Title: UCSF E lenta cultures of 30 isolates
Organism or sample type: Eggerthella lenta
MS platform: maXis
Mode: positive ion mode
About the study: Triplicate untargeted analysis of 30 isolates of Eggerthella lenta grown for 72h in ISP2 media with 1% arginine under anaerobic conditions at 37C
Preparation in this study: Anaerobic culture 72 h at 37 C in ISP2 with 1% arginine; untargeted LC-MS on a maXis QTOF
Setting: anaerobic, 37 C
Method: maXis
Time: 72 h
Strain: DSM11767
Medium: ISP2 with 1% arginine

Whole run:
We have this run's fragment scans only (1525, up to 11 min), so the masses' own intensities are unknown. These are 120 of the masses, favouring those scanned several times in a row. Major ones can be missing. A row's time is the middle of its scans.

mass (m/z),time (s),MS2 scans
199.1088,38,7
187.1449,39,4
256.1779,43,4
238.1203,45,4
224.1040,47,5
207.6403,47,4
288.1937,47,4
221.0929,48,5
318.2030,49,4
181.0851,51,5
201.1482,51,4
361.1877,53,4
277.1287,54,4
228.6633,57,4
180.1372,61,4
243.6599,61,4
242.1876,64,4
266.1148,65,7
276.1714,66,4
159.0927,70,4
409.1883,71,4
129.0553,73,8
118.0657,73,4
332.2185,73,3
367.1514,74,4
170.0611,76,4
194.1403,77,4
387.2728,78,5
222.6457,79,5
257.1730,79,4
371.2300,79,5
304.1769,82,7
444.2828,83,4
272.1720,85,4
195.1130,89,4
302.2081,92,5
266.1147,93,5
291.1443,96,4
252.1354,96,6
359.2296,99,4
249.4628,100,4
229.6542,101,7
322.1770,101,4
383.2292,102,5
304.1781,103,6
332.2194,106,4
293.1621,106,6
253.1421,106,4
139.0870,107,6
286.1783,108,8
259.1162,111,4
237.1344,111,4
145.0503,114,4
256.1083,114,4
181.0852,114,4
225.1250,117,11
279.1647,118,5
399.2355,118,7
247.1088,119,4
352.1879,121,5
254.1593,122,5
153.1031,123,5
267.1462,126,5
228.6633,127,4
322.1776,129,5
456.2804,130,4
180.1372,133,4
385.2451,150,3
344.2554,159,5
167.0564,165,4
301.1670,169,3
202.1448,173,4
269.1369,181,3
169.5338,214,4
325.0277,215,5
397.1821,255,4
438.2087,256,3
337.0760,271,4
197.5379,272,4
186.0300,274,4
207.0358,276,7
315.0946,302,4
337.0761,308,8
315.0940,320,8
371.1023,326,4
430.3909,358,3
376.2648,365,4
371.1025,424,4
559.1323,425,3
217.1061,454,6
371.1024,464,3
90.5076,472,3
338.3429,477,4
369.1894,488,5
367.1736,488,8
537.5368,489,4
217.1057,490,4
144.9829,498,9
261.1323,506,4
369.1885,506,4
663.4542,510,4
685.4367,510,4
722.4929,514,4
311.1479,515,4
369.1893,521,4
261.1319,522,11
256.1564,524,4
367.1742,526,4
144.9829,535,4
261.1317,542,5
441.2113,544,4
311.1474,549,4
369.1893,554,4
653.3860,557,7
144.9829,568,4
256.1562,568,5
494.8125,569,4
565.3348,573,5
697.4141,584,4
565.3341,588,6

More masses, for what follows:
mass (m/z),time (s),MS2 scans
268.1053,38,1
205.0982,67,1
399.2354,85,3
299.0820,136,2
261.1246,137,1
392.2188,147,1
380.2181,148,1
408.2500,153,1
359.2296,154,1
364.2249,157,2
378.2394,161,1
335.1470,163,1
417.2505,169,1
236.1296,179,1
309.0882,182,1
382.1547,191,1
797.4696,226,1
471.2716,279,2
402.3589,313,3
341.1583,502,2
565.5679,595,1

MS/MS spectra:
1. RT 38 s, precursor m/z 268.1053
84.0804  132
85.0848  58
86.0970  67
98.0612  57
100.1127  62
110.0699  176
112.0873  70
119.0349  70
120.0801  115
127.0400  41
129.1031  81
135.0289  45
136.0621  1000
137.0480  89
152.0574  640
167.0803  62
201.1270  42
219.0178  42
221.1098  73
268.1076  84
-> [M+H]+ of C10H13N5O4; a weak lead is Adenosine, Nc1ncnc2c1ncn2C1OC(CO)C(O)C1O or something close to it. Class: Purine nucleosides.
Peaks: m/z 84.0804 C5H10N+ | m/z 98.0612 C5H8NO+ | m/z 112.0873 C5H10N3+ | m/z 127.0400 C6H7O3+ | m/z 136.0621 C5H6N5+ | m/z 152.0574 C5H6N5O+ | m/z 268.1076 C10H14N5O4+ (precursor)
Ranked candidates for C10H13N5O4 [M+H]+: Adenosine, Nc1ncnc2c1ncn2C1OC(CO)C(O)C1O: 0.25 | other: 0.75

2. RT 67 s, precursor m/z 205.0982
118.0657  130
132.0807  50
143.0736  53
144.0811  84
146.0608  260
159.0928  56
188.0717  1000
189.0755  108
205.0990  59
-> Neutral formula C11H12N2O2 ([M+H]+); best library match Tryptophan, SMILES NC(Cc1c[nH]c2ccccc12)C(=O)O. The isomer O=C(O)CNCc1c[nH]c2ccccc12 fits about as well. Belongs to Organoheterocyclic compounds / Indoles and derivatives.
Peaks: m/z 118.0657 C8H8N+ (loss of C3H5NO2) | m/z 132.0807 C9H10N+ (loss of C2H3NO2) | m/z 144.0811 C10H10N+ (loss of CH3NO2) | m/z 146.0608 C9H8NO+ (loss of C2H5NO) | m/z 159.0928 C10H11N2+ (loss of CH2O2) | m/z 188.0717 C11H10NO2+ (loss of NH3) | m/z 205.0990 C11H13N2O2+ (precursor)

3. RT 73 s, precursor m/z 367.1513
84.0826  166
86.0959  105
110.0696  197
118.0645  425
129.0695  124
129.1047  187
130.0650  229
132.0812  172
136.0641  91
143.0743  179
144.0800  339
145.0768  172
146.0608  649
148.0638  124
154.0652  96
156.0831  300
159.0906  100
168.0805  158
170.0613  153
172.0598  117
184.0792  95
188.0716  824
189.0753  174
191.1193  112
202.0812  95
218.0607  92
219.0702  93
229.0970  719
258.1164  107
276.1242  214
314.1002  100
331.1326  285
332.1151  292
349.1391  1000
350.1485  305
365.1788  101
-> Likely 1-beta-D-Glucopyranosyl-L-tryptophan, NC(Cc1cn(C2OC(CO)C(O)C(O)C2O)c2ccccc12)C(=O)O or a close isomer (C17H22N2O7, [M+H]+).
Peaks: m/z 86.0959 C5H12N+ | m/z 129.0695 C10H9+ | m/z 130.0650 C9H8N+ | m/z 132.0812 C9H10N+ | m/z 143.0743 C10H9N+• | m/z 145.0768 C9H9N2+ | m/z 146.0608 C9H8NO+ | m/z 154.0652 C11H8N+ | m/z 168.0805 C12H10N+ | m/z 170.0613 C11H8NO+ | m/z 188.0716 C11H10NO2+ | m/z 191.1193 C11H15N2O+ | m/z 218.0607 C15H8NO+ | m/z 229.0970 C13H13N2O2+ | m/z 276.1242 C15H18NO4+ (loss of C2H5NO3) | m/z 332.1151 C17H18NO6+ (loss of H2O + NH3) | m/z 349.1391 C17H21N2O6+ (loss of H2O) | m/z 350.1485 C17H22N2O6+•
Ranked candidates for C17H22N2O7 [M+H]+: 1-beta-D-Glucopyranosyl-L-tryptophan, NC(Cc1cn(C2OC(CO)C(O)C(O)C2O)c2ccccc12)C(=O)O: 0.19 | Tryptophan 2-C-mannoside, NC(Cc1c(C2OC(CO)C(O)C(O)C2O)[nH]c2ccccc12)C(=O)O: 0.11 | other: 0.70

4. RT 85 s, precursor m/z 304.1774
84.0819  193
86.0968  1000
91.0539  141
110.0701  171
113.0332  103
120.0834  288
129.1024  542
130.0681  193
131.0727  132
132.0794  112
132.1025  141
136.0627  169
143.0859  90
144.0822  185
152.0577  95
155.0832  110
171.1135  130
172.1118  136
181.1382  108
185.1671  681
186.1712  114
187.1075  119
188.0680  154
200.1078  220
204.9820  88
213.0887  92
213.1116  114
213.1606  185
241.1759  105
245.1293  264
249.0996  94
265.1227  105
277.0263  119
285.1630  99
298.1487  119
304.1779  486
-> [M+H]+ of C15H21N5O2; a weak lead is N=C(N)NCCCC1NC(=O)C(Cc2ccccc2)NC1=O or something close to it. Class: Carboxylic acids and derivatives. A better scan would help confirm this.
Peaks: m/z 84.0819 C5H10N+ | m/z 86.0968 C5H12N+ | m/z 91.0539 C7H7+ | m/z 129.1024 C6H13N2O+ | m/z 131.0727 C9H9N+• | m/z 132.1025 C6H14NO2+ | m/z 136.0627 C5H6N5+ | m/z 143.0859 C11H11+ | m/z 144.0822 C10H10N+ | m/z 152.0577 C5H6N5O+ | m/z 171.1135 C8H15N2O2+ | m/z 172.1118 C12H14N+ | m/z 200.1078 C13H14NO+ | m/z 245.1293 C14H17N2O2+ (loss of CH5N3) | m/z 304.1779 C15H22N5O2+ (precursor)

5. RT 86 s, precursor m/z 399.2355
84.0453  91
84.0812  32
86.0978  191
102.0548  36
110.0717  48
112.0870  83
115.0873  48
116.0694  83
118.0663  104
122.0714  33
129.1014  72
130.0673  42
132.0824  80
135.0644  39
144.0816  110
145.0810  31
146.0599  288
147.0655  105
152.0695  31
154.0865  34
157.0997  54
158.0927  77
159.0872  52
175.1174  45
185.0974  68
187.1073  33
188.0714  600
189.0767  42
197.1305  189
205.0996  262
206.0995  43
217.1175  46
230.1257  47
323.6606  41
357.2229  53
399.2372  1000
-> [M+H]+ of C17H30N6O5; a weak lead is Pyroglutamylisoleucylarginine, CCC(C)C(NC(=O)C1CCC(=O)N1)C(=O)NC(CCCN=C(N)N)C(=O)O or something close to it.
Peaks: m/z 84.0453 C4H6NO+ | m/z 84.0812 C5H10N+ | m/z 86.0978 C5H12N+ | m/z 102.0548 C4H8NO2+ | m/z 110.0717 C5H8N3+ | m/z 112.0870 C5H10N3+ | m/z 115.0873 C5H11N2O+ | m/z 118.0663 C8H8N+ | m/z 122.0714 C6H8N3+ | m/z 144.0816 C10H10N+ | m/z 146.0599 C9H8NO+ | m/z 154.0865 C8H12NO2+ | m/z 158.0927 C6H12N3O2+ | m/z 185.0974 C13H13O+ | m/z 188.0714 C11H10NO2+ | m/z 197.1305 C10H17N2O2+ | m/z 230.1257 C8H16N5O3+ | m/z 399.2372 C17H31N6O5+ (precursor)

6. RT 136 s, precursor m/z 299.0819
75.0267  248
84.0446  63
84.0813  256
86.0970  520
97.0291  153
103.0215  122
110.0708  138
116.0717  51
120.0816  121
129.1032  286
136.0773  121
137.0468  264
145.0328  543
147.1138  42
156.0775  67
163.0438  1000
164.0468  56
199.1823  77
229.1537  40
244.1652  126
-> [M+H]+ of C11H14N4O4S, probably 5'-Methylthioinosine, CSCC1OC(n2cnc3c(=O)[nH]cnc32)C(O)C1O.
Peaks: m/z 75.0267 C3H7S+ | m/z 84.0446 C4H6NO+ | m/z 84.0813 C5H10N+ | m/z 86.0970 C5H12N+ | m/z 97.0291 C5H5O2+ | m/z 103.0215 C4H7OS+ | m/z 110.0708 C5H8N3+ | m/z 116.0717 C5H10NO2+ | m/z 120.0816 C8H10N+ | m/z 136.0773 C8H10NO+ | m/z 137.0468 C5H5N4O+ (*n1cnc2c(=O)[nH]cnc21) | m/z 145.0328 C6H9O2S+ | m/z 156.0775 C6H10N3O2+ | m/z 163.0438 C6H11O3S+ (*C1OC(CSC)C(O)C1O)
Ranked candidates for C11H14N4O4S [M+H]+: 5'-Methylthioinosine, CSCC1OC(n2cnc3c(=O)[nH]cnc32)C(O)C1O: 0.75 | other: 0.25

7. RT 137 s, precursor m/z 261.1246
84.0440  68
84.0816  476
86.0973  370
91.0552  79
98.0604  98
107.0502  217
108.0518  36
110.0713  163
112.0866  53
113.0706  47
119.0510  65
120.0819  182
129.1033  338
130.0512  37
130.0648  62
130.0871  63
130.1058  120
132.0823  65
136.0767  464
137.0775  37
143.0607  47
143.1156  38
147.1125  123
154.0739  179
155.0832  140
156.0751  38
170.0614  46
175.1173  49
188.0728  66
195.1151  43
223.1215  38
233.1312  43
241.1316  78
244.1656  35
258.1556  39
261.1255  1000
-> [M+H]+ of C14H16N2O3; a weak lead is cyclo(tyrosyl-prolyl), O=C1NC(Cc2ccc(O)cc2)C(=O)N2CCCC12 or something close to it. Class: Carboxylic acids and derivatives.
Peaks: m/z 84.0440 C4H6NO+ | m/z 84.0816 C5H10N+ | m/z 86.0973 C5H12N+ | m/z 91.0552 C7H7+ | m/z 98.0604 C5H8NO+ | m/z 107.0502 C7H7O+ | m/z 113.0706 C5H9N2O+ | m/z 120.0819 C8H10N+ | m/z 129.1033 C6H13N2O+ | m/z 130.0512 C5H8NO3+ | m/z 130.0648 C9H8N+ | m/z 130.0871 C6H12NO2+ | m/z 132.0823 C9H10N+ | m/z 136.0767 C8H10NO+ | m/z 143.0607 C9H7N2+ | m/z 154.0739 C7H10N2O2+• | m/z 170.0614 C11H8NO+ (loss of C3H9NO2) | m/z 261.1255 C14H17N2O3+ (precursor)

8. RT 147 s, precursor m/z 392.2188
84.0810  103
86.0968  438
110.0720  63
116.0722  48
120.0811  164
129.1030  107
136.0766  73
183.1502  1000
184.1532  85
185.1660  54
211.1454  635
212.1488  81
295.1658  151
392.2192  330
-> [M+H]+ of C20H29N3O5; a weak lead is Pro-Leu-Tyr, CC(C)CC(NC(=O)C1CCCN1)C(=O)NC(Cc1ccc(O)cc1)C(=O)O or something close to it.
Peaks: m/z 84.0810 C5H10N+ | m/z 86.0968 C5H12N+ | m/z 110.0720 C5H8N3+ | m/z 120.0811 C8H10N+ | m/z 129.1030 C6H13N2O+ | m/z 136.0766 C8H10NO+ | m/z 183.1502 C10H19N2O+ | m/z 185.1660 C10H21N2O+ | m/z 211.1454 C11H19N2O2+ | m/z 295.1658 C15H23N2O4+ (loss of C5H7NO) | m/z 392.2192 C20H30N3O5+ (precursor)
Ranked candidates for C20H29N3O5 [M+H]+: Pro-Leu-Tyr, CC(C)CC(NC(=O)C1CCCN1)C(=O)NC(Cc1ccc(O)cc1)C(=O)O: 0.13 | Pro-Ile-Tyr, CCC(C)C(NC(=O)C1CCCN1)C(=O)NC(Cc1ccc(O)cc1)C(=O)O: 0.07 | other: 0.80

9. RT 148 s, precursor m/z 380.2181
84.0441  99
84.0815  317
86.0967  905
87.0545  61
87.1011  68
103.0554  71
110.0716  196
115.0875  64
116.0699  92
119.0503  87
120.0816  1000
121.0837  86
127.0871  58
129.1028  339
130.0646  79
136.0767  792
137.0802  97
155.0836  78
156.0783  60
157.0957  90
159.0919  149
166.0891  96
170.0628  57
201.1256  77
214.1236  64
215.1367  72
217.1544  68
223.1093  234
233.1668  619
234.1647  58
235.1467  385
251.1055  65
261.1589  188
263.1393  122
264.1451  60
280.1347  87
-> [M+H]+ of C19H29N3O5; a weak lead is Leu-Phe-Thr, CC(C)CC(N)C(=O)NC(Cc1ccccc1)C(=O)NC(C(=O)O)C(C)O or something close to it.
Peaks: m/z 84.0441 C4H6NO+ | m/z 84.0815 C5H10N+ | m/z 86.0967 C5H12N+ | m/z 103.0554 C8H7+ | m/z 110.0716 C5H8N3+ | m/z 115.0875 C5H11N2O+ | m/z 119.0503 C8H7O+ | m/z 120.0816 C8H10N+ | m/z 127.0871 C6H11N2O+ | m/z 129.1028 C6H13N2O+ | m/z 136.0767 C8H10NO+ | m/z 156.0783 C6H10N3O2+ | m/z 159.0919 C10H11N2+ | m/z 214.1236 C14H16NO+ | m/z 217.1544 C10H21N2O3+ | m/z 223.1093 C11H15N2O3+ | m/z 233.1668 C14H21N2O+ | m/z 263.1393 C14H19N2O3+ | m/z 280.1347 C18H18NO2+
Ranked candidates for C19H29N3O5 [M+H]+: Leu-Phe-Thr, CC(C)CC(N)C(=O)NC(Cc1ccccc1)C(=O)NC(C(=O)O)C(C)O: 0.10 | other: 0.90

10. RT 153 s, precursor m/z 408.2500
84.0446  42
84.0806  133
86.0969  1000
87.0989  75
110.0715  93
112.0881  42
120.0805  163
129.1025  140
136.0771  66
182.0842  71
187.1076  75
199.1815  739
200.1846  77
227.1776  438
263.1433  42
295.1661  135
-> Likely Leu-Leu-Tyr, CC(C)CC(N)C(=O)NC(CC(C)C)C(=O)NC(Cc1ccc(O)cc1)C(=O)O or a close isomer (C21H33N3O5, [M+H]+).
Peaks: m/z 84.0446 C4H6NO+ | m/z 84.0806 C5H10N+ | m/z 86.0969 C5H12N+ | m/z 110.0715 C5H8N3+ | m/z 112.0881 C5H10N3+ | m/z 120.0805 C8H10N+ | m/z 129.1025 C6H13N2O+ | m/z 136.0771 C8H10NO+ | m/z 187.1076 C8H15N2O3+ | m/z 199.1815 C11H23N2O+ | m/z 227.1776 C12H23N2O2+ | m/z 263.1433 C19H19O+ | m/z 295.1661 C15H23N2O4+
Ranked candidates for C21H33N3O5 [M+H]+: Leu-Leu-Tyr, CC(C)CC(N)C(=O)NC(CC(C)C)C(=O)NC(Cc1ccc(O)cc1)C(=O)O: 0.07 | Leu-Ile-Tyr, CCC(C)C(NC(=O)C(N)CC(C)C)C(=O)NC(Cc1ccc(O)cc1)C(=O)O: 0.05 | Ile-Leu-Tyr, CCC(C)C(N)C(=O)NC(CC(C)C)C(=O)NC(Cc1ccc(O)cc1)C(=O)O: 0.03 | other: 0.85

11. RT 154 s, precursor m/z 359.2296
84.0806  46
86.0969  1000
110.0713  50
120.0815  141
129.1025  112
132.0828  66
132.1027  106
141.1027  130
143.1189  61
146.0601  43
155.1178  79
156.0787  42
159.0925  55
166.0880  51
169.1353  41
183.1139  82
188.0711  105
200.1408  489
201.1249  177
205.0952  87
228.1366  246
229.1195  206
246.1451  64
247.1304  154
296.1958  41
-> [M+H]+ of C16H30N4O5; a weak lead is Leu-Asn-Ile, CCC(C)C(NC(=O)C(CC(N)=O)NC(=O)C(N)CC(C)C)C(=O)O or something close to it.
Peaks: m/z 84.0806 C5H10N+ | m/z 86.0969 C5H12N+ | m/z 110.0713 C5H8N3+ | m/z 120.0815 C8H10N+ | m/z 129.1025 C6H13N2O+ | m/z 132.1027 C6H14NO2+ | m/z 141.1027 C7H13N2O+ | m/z 143.1189 C7H15N2O+ | m/z 146.0601 C9H8NO+ | m/z 155.1178 C8H15N2O+ | m/z 159.0925 C10H11N2+ | m/z 166.0880 C9H12NO2+ | m/z 169.1353 C9H17N2O+ | m/z 183.1139 C9H15N2O2+ | m/z 188.0711 C11H10NO2+ | m/z 200.1408 C9H18N3O2+ | m/z 201.1249 C9H17N2O3+ | m/z 229.1195 C10H17N2O4+ | m/z 246.1451 C10H20N3O4+ | m/z 247.1304 C10H19N2O5+

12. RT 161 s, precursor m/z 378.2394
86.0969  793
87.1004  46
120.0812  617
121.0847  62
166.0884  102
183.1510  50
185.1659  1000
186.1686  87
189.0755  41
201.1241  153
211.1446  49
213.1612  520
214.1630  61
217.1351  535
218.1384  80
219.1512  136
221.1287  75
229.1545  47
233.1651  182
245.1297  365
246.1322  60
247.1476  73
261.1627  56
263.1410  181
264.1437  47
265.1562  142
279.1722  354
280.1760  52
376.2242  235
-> [M+H]+ of C20H31N3O4; a weak lead is Val-Leu-Phe, CC(C)CC(NC(=O)C(N)C(C)C)C(=O)NC(Cc1ccccc1)C(=O)O or something close to it.
Peaks: m/z 86.0969 C5H12N+ | m/z 120.0812 C8H10N+ | m/z 183.1510 C10H19N2O+ | m/z 185.1659 C10H21N2O+ | m/z 201.1241 C9H17N2O3+ | m/z 211.1446 C11H19N2O2+ | m/z 213.1612 C11H21N2O2+ | m/z 217.1351 C13H17N2O+ | m/z 219.1512 C13H19N2O+ | m/z 221.1287 C12H17N2O2+ | m/z 229.1545 C11H21N2O3+ | m/z 233.1651 C14H21N2O+ | m/z 245.1297 C14H17N2O2+ | m/z 263.1410 C14H19N2O3+ | m/z 265.1562 C14H21N2O3+ | m/z 279.1722 C15H23N2O3+ (loss of C5H9NO)

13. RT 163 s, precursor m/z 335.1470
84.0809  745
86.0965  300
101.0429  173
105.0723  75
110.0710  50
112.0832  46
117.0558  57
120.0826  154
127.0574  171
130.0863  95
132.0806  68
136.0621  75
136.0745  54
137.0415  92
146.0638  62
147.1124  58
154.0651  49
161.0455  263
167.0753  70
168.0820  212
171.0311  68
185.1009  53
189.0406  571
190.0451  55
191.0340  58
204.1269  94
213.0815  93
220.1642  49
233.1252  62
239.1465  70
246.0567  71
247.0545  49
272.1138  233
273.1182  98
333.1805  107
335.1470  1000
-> [M+H]+ of C14H26N2O3S2; best candidate, uncertain: Lipoyllysine, NC(CCCCNC(=O)CCCCC1CCSS1)C(=O)O.
Peaks: m/z 84.0809 C5H10N+ | m/z 86.0965 C5H12N+ | m/z 101.0429 C5H9S+ | m/z 117.0558 C5H9O3+ | m/z 127.0574 C7H11S+ | m/z 130.0863 C6H12NO2+ | m/z 132.0806 C9H10N+ | m/z 137.0415 C8H9S+ | m/z 146.0638 C6H12NOS+ | m/z 154.0651 C11H8N+ | m/z 161.0455 C7H13S2+ | m/z 167.0753 C6H15O3S+ | m/z 168.0820 C12H10N+ | m/z 171.0311 C8H11S2+ | m/z 185.1009 C10H17OS+ | m/z 189.0406 C8H13OS2+ | m/z 204.1269 C12H16N2O+• | m/z 213.0815 C10H15NO2S+• | m/z 239.1465 C14H23OS+ (loss of H4N2O2S) | m/z 272.1138 C13H22NOS2+ (loss of CH5NO2) | m/z 335.1470 C14H27N2O3S2+ (precursor)
Ranked candidates for C14H26N2O3S2 [M+H]+: Lipoyllysine, NC(CCCCNC(=O)CCCCC1CCSS1)C(=O)O: 0.68 | 6-amino-2-[5-(dithiolan-3-yl)pentanoylamino]hexanoic acid, NCCCCC(NC(=O)CCCCC1CCSS1)C(=O)O: 0.04 | other: 0.28

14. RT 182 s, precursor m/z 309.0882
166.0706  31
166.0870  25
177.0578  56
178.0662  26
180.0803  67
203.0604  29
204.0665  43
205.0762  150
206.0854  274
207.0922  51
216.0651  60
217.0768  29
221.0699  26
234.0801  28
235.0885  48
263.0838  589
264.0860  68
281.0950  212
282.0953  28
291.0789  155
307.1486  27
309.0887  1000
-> [M+H]+ of C17H12N2O4; best candidate, uncertain: Flazin, O=C(O)c1cc2c([nH]c3ccccc32)c(-c2ccc(CO)o2)n1.
Peaks: m/z 178.0662 C13H8N+ | m/z 204.0665 C11H10NO3+ | m/z 205.0762 C14H9N2+ | m/z 206.0854 C14H10N2+• | m/z 207.0922 C14H11N2+ | m/z 216.0651 C12H10NO3+ (loss of C5H3NO) | m/z 217.0768 C15H9N2+ (loss of C2H4O4) | m/z 235.0885 C15H11N2O+ (loss of C2H2O3) | m/z 263.0838 C16H11N2O2+ (loss of CH2O2) | m/z 281.0950 C16H13N2O3+ (loss of CO) | m/z 291.0789 C17H11N2O3+ (loss of H2O) | m/z 309.0887 C17H13N2O4+ (precursor)
Ranked candidates for C17H12N2O4 [M+H]+: Flazin, O=C(O)c1cc2c([nH]c3ccccc32)c(-c2ccc(CO)o2)n1: 0.51 | O=C1c2ncccc2-c2[nH]c(=O)c3cc(CO)c(CO)cc3c21: 0.03 | other: 0.46

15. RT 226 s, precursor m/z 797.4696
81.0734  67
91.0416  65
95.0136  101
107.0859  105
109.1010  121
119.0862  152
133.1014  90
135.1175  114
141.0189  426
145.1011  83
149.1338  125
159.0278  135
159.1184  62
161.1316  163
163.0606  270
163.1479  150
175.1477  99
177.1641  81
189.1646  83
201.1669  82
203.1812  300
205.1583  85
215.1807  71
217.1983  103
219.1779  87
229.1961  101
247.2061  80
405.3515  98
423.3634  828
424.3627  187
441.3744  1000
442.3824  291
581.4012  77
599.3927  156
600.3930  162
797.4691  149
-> [M+H]+ of C42H68O14; a weak lead is Soyasaponin III, CC1(C)CC(O)C2(C)CCC3(C)C(=CCC4C5(C)CCC(OC6OC(C(=O)O)C(O)C(O)C6OC6OC(CO)C(O)C(O)C6O)C(C)(CO)C5CCC43C)C2C1 or something close to it.
Peaks: m/z 95.0136 C5H3O2+ | m/z 107.0859 C8H11+ | m/z 109.1010 C8H13+ | m/z 119.0862 C9H11+ | m/z 133.1014 C10H13+ | m/z 135.1175 C10H15+ | m/z 141.0189 C6H5O4+ | m/z 145.1011 C11H13+ | m/z 149.1338 C11H17+ | m/z 159.1184 C12H15+ | m/z 163.0606 C6H11O5+ | m/z 163.1479 C12H19+ | m/z 177.1641 C13H21+ | m/z 189.1646 C14H21+ | m/z 203.1812 C15H23+ | m/z 205.1583 C14H21O+ | m/z 215.1807 C16H23+ | m/z 229.1961 C17H25+ | m/z 247.2061 C17H27O+ | m/z 405.3515 C30H45+ | m/z 423.3634 C30H47O+ | m/z 441.3744 C30H49O2+ | m/z 442.3824 C30H50O2+• | m/z 600.3930 C32H56O10+• | m/z 797.4691 C42H69O14+ (precursor)
Ranked candidates for C42H68O14 [M+H]+: Soyasaponin III, CC1(C)CC(O)C2(C)CCC3(C)C(=CCC4C5(C)CCC(OC6OC(C(=O)O)C(O)C(O)C6OC6OC(CO)C(O)C(O)C6O)C(C)(CO)C5CCC43C)C2C1: 0.38 | CC1(C)CC2C3=CCC4C5(C)CCC(OC6OC(C(=O)O)C(O)C(O)C6OC6OC(CO)C(O)C(O)C6O)C(C)(CO)C5CCC4(C)C3(C)CCC2(C)CC1O: 0.13 | other: 0.49

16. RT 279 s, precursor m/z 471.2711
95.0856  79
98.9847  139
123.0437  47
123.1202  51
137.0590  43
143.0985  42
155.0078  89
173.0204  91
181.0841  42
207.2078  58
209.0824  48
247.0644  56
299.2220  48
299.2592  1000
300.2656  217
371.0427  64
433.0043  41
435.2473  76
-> Probably LPG 15:0, C21H43O9P, as [M+H]+.
Peaks: m/z 95.0856 C7H11+ | m/z 98.9847 H4O4P+ | m/z 123.0437 C7H7O2+ | m/z 209.0824 C11H13O4+ | m/z 299.2220 C17H31O4+ | m/z 299.2592 C18H35O3+

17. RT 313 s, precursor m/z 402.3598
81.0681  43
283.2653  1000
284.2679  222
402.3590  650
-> [M]+ of C23H48NO4; a weak lead is 2-hexadecanoyloxyethyl-bis(2-hydroxyethyl)-methylazanium, CCCCCCCCCCCCCCCC(=O)OCC[N+](C)(CCO)CCO or something close to it. A better scan would help confirm this.
Peaks: m/z 283.2653 C18H35O2+ | m/z 402.3590 C23H48NO4+ (precursor)

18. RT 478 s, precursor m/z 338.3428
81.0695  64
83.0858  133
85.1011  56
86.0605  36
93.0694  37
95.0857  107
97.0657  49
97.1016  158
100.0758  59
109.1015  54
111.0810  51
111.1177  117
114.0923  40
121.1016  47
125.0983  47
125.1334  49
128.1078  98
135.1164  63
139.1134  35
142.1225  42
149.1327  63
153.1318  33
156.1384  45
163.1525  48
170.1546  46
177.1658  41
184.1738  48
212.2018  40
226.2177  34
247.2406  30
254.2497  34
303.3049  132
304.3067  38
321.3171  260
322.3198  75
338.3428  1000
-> C22H43NO, seen as [M+H]+: FA 22:1 amide. (fatty acid amide).
Peaks: m/z 81.0695 C6H9+ | m/z 83.0858 C6H11+ | m/z 85.1011 C6H13+ | m/z 86.0605 C4H8NO+ | m/z 93.0694 C7H9+ | m/z 95.0857 C7H11+ | m/z 97.0657 C6H9O+ | m/z 97.1016 C7H13+ | m/z 100.0758 C5H10NO+ | m/z 109.1015 C8H13+ | m/z 111.0810 C7H11O+ | m/z 111.1177 C8H15+ | m/z 114.0923 C6H12NO+ | m/z 121.1016 C9H13+ | m/z 125.1334 C9H17+ | m/z 128.1078 C7H14NO+ | m/z 135.1164 C10H15+ | m/z 139.1134 C9H15O+ | m/z 142.1225 C8H16NO+ | m/z 149.1327 C11H17+ | m/z 156.1384 C9H18NO+ | m/z 170.1546 C10H20NO+ | m/z 212.2018 C13H26NO+ | m/z 226.2177 C14H28NO+ | m/z 254.2497 C16H32NO+ (loss of C6H12) | m/z 303.3049 C22H39+ (loss of H2O + NH3) | m/z 321.3171 C22H41O+ (loss of NH3) | m/z 338.3428 C22H44NO+ (precursor)

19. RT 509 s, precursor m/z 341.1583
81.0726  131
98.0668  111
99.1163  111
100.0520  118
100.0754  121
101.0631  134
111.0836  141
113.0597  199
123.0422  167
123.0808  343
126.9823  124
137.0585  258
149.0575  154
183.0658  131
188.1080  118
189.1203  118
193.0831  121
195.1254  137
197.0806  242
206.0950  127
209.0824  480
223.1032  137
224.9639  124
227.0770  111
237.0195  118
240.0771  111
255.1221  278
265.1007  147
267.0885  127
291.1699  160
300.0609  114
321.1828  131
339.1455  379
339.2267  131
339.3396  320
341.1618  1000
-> [M+Na]+ of C16H22N4O3; best candidate, uncertain: Apaxifylline, CCCn1c(=O)c2[nH]c(C3CCC(=O)C3)nc2n(CCC)c1=O.
Peaks: m/z 99.1163 C7H15+ | m/z 100.0754 C5H10NO+ | m/z 113.0597 C6H9O2+ | m/z 123.0422 C5H8NaO2+ | m/z 123.0808 C8H11O+ | m/z 137.0585 C6H10NaO2+ | m/z 149.0575 C7H10NaO2+ | m/z 183.0658 C8H8N4Na+ | m/z 188.1080 C12H14NO+ | m/z 195.1254 C9H15N4O+ | m/z 197.0806 C9H10N4Na+ | m/z 206.0950 C13H13NNa+ | m/z 209.0824 C12H12NNaO+• | m/z 240.0771 C13H10N3O2+ | m/z 255.1221 C12H16N4NaO+ (loss of C4H6O2) | m/z 267.0885 C14H14NNaO3+• | m/z 341.1618 C16H22N4NaO3+ (precursor)
Ranked candidates for C16H22N4O3 [M+Na]+: Apaxifylline, CCCn1c(=O)c2[nH]c(C3CCC(=O)C3)nc2n(CCC)c1=O: 0.61 | other: 0.39

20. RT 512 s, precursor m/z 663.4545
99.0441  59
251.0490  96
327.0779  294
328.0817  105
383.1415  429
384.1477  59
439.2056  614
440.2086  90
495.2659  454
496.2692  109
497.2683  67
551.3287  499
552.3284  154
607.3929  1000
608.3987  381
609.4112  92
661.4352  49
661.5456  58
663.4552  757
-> C42H63O4P, [M+H]+: Tris(2,4-di-tert-butylphenyl)phosphate or an isomer (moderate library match). CC(C)(C)c1cc(C(C)(C)C)ccc1OP(=O)(Oc1ccc(C(C)(C)C)cc1C(C)(C)C)Oc1ccc(C(C)(C)C)cc1C(C)(C)C. Compound class: Organic acids and derivatives > Organic phosphoric acids and derivatives.
Peaks: m/z 327.0779 C18H16O4P+ | m/z 383.1415 C22H24O4P+ | m/z 439.2056 C26H32O4P+ | m/z 495.2659 C30H40O4P+ | m/z 551.3287 C34H48O4P+ | m/z 607.3929 C38H56O4P+ (loss of C4H8) | m/z 663.4552 C42H64O4P+ (precursor)

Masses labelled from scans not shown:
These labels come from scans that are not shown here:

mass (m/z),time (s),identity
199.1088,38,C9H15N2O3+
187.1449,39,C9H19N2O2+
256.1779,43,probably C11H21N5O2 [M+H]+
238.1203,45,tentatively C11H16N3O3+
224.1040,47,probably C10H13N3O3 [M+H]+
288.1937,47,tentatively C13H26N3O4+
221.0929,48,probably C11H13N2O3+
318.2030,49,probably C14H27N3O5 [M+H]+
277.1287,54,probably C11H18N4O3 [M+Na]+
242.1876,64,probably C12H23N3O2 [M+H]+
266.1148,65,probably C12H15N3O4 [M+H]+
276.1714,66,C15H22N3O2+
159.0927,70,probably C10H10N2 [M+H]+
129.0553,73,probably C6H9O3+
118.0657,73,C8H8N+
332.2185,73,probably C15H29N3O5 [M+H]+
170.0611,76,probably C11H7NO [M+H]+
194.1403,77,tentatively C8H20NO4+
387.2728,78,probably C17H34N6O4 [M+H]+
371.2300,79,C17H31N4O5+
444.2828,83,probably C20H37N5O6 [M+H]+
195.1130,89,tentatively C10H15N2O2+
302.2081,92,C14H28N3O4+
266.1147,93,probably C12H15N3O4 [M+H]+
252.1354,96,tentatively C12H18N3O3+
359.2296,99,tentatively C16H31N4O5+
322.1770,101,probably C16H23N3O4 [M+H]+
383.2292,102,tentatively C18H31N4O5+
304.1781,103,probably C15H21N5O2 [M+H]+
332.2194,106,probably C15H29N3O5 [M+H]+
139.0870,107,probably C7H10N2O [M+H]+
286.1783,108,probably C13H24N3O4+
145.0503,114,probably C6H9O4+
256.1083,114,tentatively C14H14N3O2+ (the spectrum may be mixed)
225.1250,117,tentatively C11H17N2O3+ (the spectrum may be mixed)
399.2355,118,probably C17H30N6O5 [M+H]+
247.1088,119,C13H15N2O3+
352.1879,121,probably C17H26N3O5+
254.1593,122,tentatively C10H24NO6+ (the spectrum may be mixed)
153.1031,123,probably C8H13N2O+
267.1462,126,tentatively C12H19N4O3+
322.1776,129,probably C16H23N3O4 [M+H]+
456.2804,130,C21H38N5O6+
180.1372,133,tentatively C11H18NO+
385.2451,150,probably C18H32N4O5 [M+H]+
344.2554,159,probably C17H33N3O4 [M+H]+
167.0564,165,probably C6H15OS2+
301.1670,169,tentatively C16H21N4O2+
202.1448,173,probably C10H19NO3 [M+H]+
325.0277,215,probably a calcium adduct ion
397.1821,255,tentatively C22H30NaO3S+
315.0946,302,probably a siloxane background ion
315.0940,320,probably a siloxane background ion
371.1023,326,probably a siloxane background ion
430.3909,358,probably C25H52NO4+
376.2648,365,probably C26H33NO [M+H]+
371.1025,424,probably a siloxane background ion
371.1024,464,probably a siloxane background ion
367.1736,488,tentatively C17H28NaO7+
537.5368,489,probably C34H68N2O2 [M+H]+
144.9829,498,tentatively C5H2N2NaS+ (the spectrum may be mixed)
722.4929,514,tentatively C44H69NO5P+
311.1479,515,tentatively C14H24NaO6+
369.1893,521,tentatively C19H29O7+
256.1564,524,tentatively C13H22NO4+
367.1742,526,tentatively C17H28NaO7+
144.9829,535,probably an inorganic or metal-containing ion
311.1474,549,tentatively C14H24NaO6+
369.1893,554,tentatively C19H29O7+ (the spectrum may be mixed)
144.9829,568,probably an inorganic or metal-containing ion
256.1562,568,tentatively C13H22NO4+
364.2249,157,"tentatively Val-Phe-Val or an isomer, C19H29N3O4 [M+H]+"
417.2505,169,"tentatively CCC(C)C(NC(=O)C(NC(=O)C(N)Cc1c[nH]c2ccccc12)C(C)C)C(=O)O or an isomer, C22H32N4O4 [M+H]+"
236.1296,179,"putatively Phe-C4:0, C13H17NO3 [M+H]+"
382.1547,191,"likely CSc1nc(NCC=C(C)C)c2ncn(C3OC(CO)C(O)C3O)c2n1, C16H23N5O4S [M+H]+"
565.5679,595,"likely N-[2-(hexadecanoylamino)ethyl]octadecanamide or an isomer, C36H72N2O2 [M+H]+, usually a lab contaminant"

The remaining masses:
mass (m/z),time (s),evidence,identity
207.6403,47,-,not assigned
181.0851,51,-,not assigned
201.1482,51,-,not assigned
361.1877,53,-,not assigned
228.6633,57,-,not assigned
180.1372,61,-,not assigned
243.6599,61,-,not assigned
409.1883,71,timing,probably [2M+H]+ of the molecule that gives 205.0982 (putatively Tryptophan or an isomer)
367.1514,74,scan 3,"likely 1-beta-D-Glucopyranosyl-L-tryptophan or an isomer, C17H22N2O7 [M+H]+"
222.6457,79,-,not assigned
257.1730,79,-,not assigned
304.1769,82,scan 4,"tentatively N=C(N)NCCCC1NC(=O)C(Cc2ccccc2)NC1=O or an isomer, C15H21N5O2 [M+H]+"
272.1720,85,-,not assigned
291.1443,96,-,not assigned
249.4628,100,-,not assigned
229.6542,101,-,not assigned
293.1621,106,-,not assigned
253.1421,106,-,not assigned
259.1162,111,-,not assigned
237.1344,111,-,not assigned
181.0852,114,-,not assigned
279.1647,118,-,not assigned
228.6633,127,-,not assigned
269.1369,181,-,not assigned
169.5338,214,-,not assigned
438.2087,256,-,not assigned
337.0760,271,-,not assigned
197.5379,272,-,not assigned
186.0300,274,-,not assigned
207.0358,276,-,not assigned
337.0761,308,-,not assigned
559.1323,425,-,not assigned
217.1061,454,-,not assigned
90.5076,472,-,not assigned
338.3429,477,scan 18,"putatively FA 22:1 amide, C22H43NO [M+H]+, usually a lab contaminant"
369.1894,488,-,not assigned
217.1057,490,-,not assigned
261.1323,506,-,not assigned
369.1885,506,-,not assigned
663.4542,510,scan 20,"tentatively Tris(2,4-di-tert-butylphenyl)phosphate or an isomer, C42H63O4P [M+H]+, usually a lab contaminant"
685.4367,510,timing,"probably [M+Na]+ of the molecule that gives 663.4542 (tentatively Tris(2,4-di-tert-butylphenyl)phosphate or an isomer), usually a lab contaminant"
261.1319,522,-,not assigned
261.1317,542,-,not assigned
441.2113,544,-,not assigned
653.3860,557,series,"likely a PEG-type polymer or detergent, one of a series with steps of C2H4O"
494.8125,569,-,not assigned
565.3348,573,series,"likely a PEG-type polymer or detergent, one of a series with steps of C2H4O"
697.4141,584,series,"likely a PEG-type polymer or detergent, one of a series with steps of C2H4O"
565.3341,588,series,"likely a PEG-type polymer or detergent, one of a series with steps of C2H4O"
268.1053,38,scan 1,"tentatively Adenosine or an isomer, C10H13N5O4 [M+H]+"
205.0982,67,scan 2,"putatively Tryptophan or an isomer, C11H12N2O2 [M+H]+"
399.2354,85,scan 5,"tentatively Pyroglutamylisoleucylarginine or an isomer, C17H30N6O5 [M+H]+"
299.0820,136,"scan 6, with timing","likely 5'-Methylthioinosine, C11H14N4O4S [M+H]+, though it may just be [M+K]+ of the molecule that gives 261.1246 (tentatively cyclo(tyrosyl-prolyl) or an isomer)"
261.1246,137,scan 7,"tentatively cyclo(tyrosyl-prolyl) or an isomer, C14H16N2O3 [M+H]+"
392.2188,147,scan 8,"tentatively Pro-Leu-Tyr or an isomer, C20H29N3O5 [M+H]+"
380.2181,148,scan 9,"tentatively Leu-Phe-Thr or an isomer, C19H29N3O5 [M+H]+"
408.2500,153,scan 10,"likely Leu-Leu-Tyr or an isomer, C21H33N3O5 [M+H]+"
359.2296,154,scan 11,"tentatively Leu-Asn-Ile or an isomer, C16H30N4O5 [M+H]+"
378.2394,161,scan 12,"tentatively Val-Leu-Phe or an isomer, C20H31N3O4 [M+H]+"
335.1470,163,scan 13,"tentatively Lipoyllysine, C14H26N2O3S2 [M+H]+"
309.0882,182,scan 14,"tentatively Flazin, C17H12N2O4 [M+H]+"
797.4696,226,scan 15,"tentatively Soyasaponin III or an isomer, C42H68O14 [M+H]+"
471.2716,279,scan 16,"likely LPG 15:0, C21H43O9P [M+H]+"
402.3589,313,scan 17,"tentatively 2-hexadecanoyloxyethyl-bis(2-hydroxyethyl)-methylazanium or an isomer, C23H48NO4 [M]+, usually a lab contaminant"
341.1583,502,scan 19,"tentatively Apaxifylline, C16H22N4O3 [M+Na]+"

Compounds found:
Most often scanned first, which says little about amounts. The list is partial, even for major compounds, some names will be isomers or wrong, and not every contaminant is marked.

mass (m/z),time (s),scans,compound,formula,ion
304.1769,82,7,tentatively N=C(N)NCCCC1NC(=O)C(Cc2ccccc2)NC1=O or an isomer,C15H21N5O2,[M+H]+
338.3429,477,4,"putatively FA 22:1 amide, usually a lab contaminant",C22H43NO,[M+H]+
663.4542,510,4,"tentatively Tris(2,4-di-tert-butylphenyl)phosphate or an isomer, usually a lab contaminant",C42H63O4P,[M+H]+
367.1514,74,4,likely 1-beta-D-Glucopyranosyl-L-tryptophan or an isomer,C17H22N2O7,[M+H]+
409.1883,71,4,putatively Tryptophan or an isomer,C11H12N2O2,probably [2M+H]+
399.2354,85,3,tentatively Pyroglutamylisoleucylarginine or an isomer,C17H30N6O5,[M+H]+
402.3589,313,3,"tentatively 2-hexadecanoyloxyethyl-bis(2-hydroxyethyl)-methylazanium or an isomer, usually a lab contaminant",C23H48NO4,[M]+
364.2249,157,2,tentatively Val-Phe-Val or an isomer,C19H29N3O4,[M+H]+
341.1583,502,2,tentatively Apaxifylline,C16H22N4O3,[M+Na]+
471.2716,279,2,likely LPG 15:0,C21H43O9P,[M+H]+
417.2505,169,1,tentatively CCC(C)C(NC(=O)C(NC(=O)C(N)Cc1c[nH]c2ccccc12)C(C)C)C(=O)O or an isomer,C22H32N4O4,[M+H]+
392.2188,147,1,tentatively Pro-Leu-Tyr or an isomer,C20H29N3O5,[M+H]+
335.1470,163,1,tentatively Lipoyllysine,C14H26N2O3S2,[M+H]+
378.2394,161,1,tentatively Val-Leu-Phe or an isomer,C20H31N3O4,[M+H]+
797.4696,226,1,tentatively Soyasaponin III or an isomer,C42H68O14,[M+H]+
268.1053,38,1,tentatively Adenosine or an isomer,C10H13N5O4,[M+H]+
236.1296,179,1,putatively Phe-C4:0,C13H17NO3,[M+H]+
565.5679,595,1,"likely N-[2-(hexadecanoylamino)ethyl]octadecanamide or an isomer, usually a lab contaminant",C36H72N2O2,[M+H]+
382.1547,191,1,likely CSc1nc(NCC=C(C)C)c2ncn(C3OC(CO)C(O)C3O)c2n1,C16H23N5O4S,[M+H]+
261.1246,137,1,tentatively cyclo(tyrosyl-prolyl) or an isomer,C14H16N2O3,[M+H]+
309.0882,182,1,tentatively Flazin,C17H12N2O4,[M+H]+
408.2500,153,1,likely Leu-Leu-Tyr or an isomer,C21H33N3O5,[M+H]+
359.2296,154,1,tentatively Leu-Asn-Ile or an isomer,C16H30N4O5,[M+H]+
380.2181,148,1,tentatively Leu-Phe-Thr or an isomer,C19H29N3O5,[M+H]+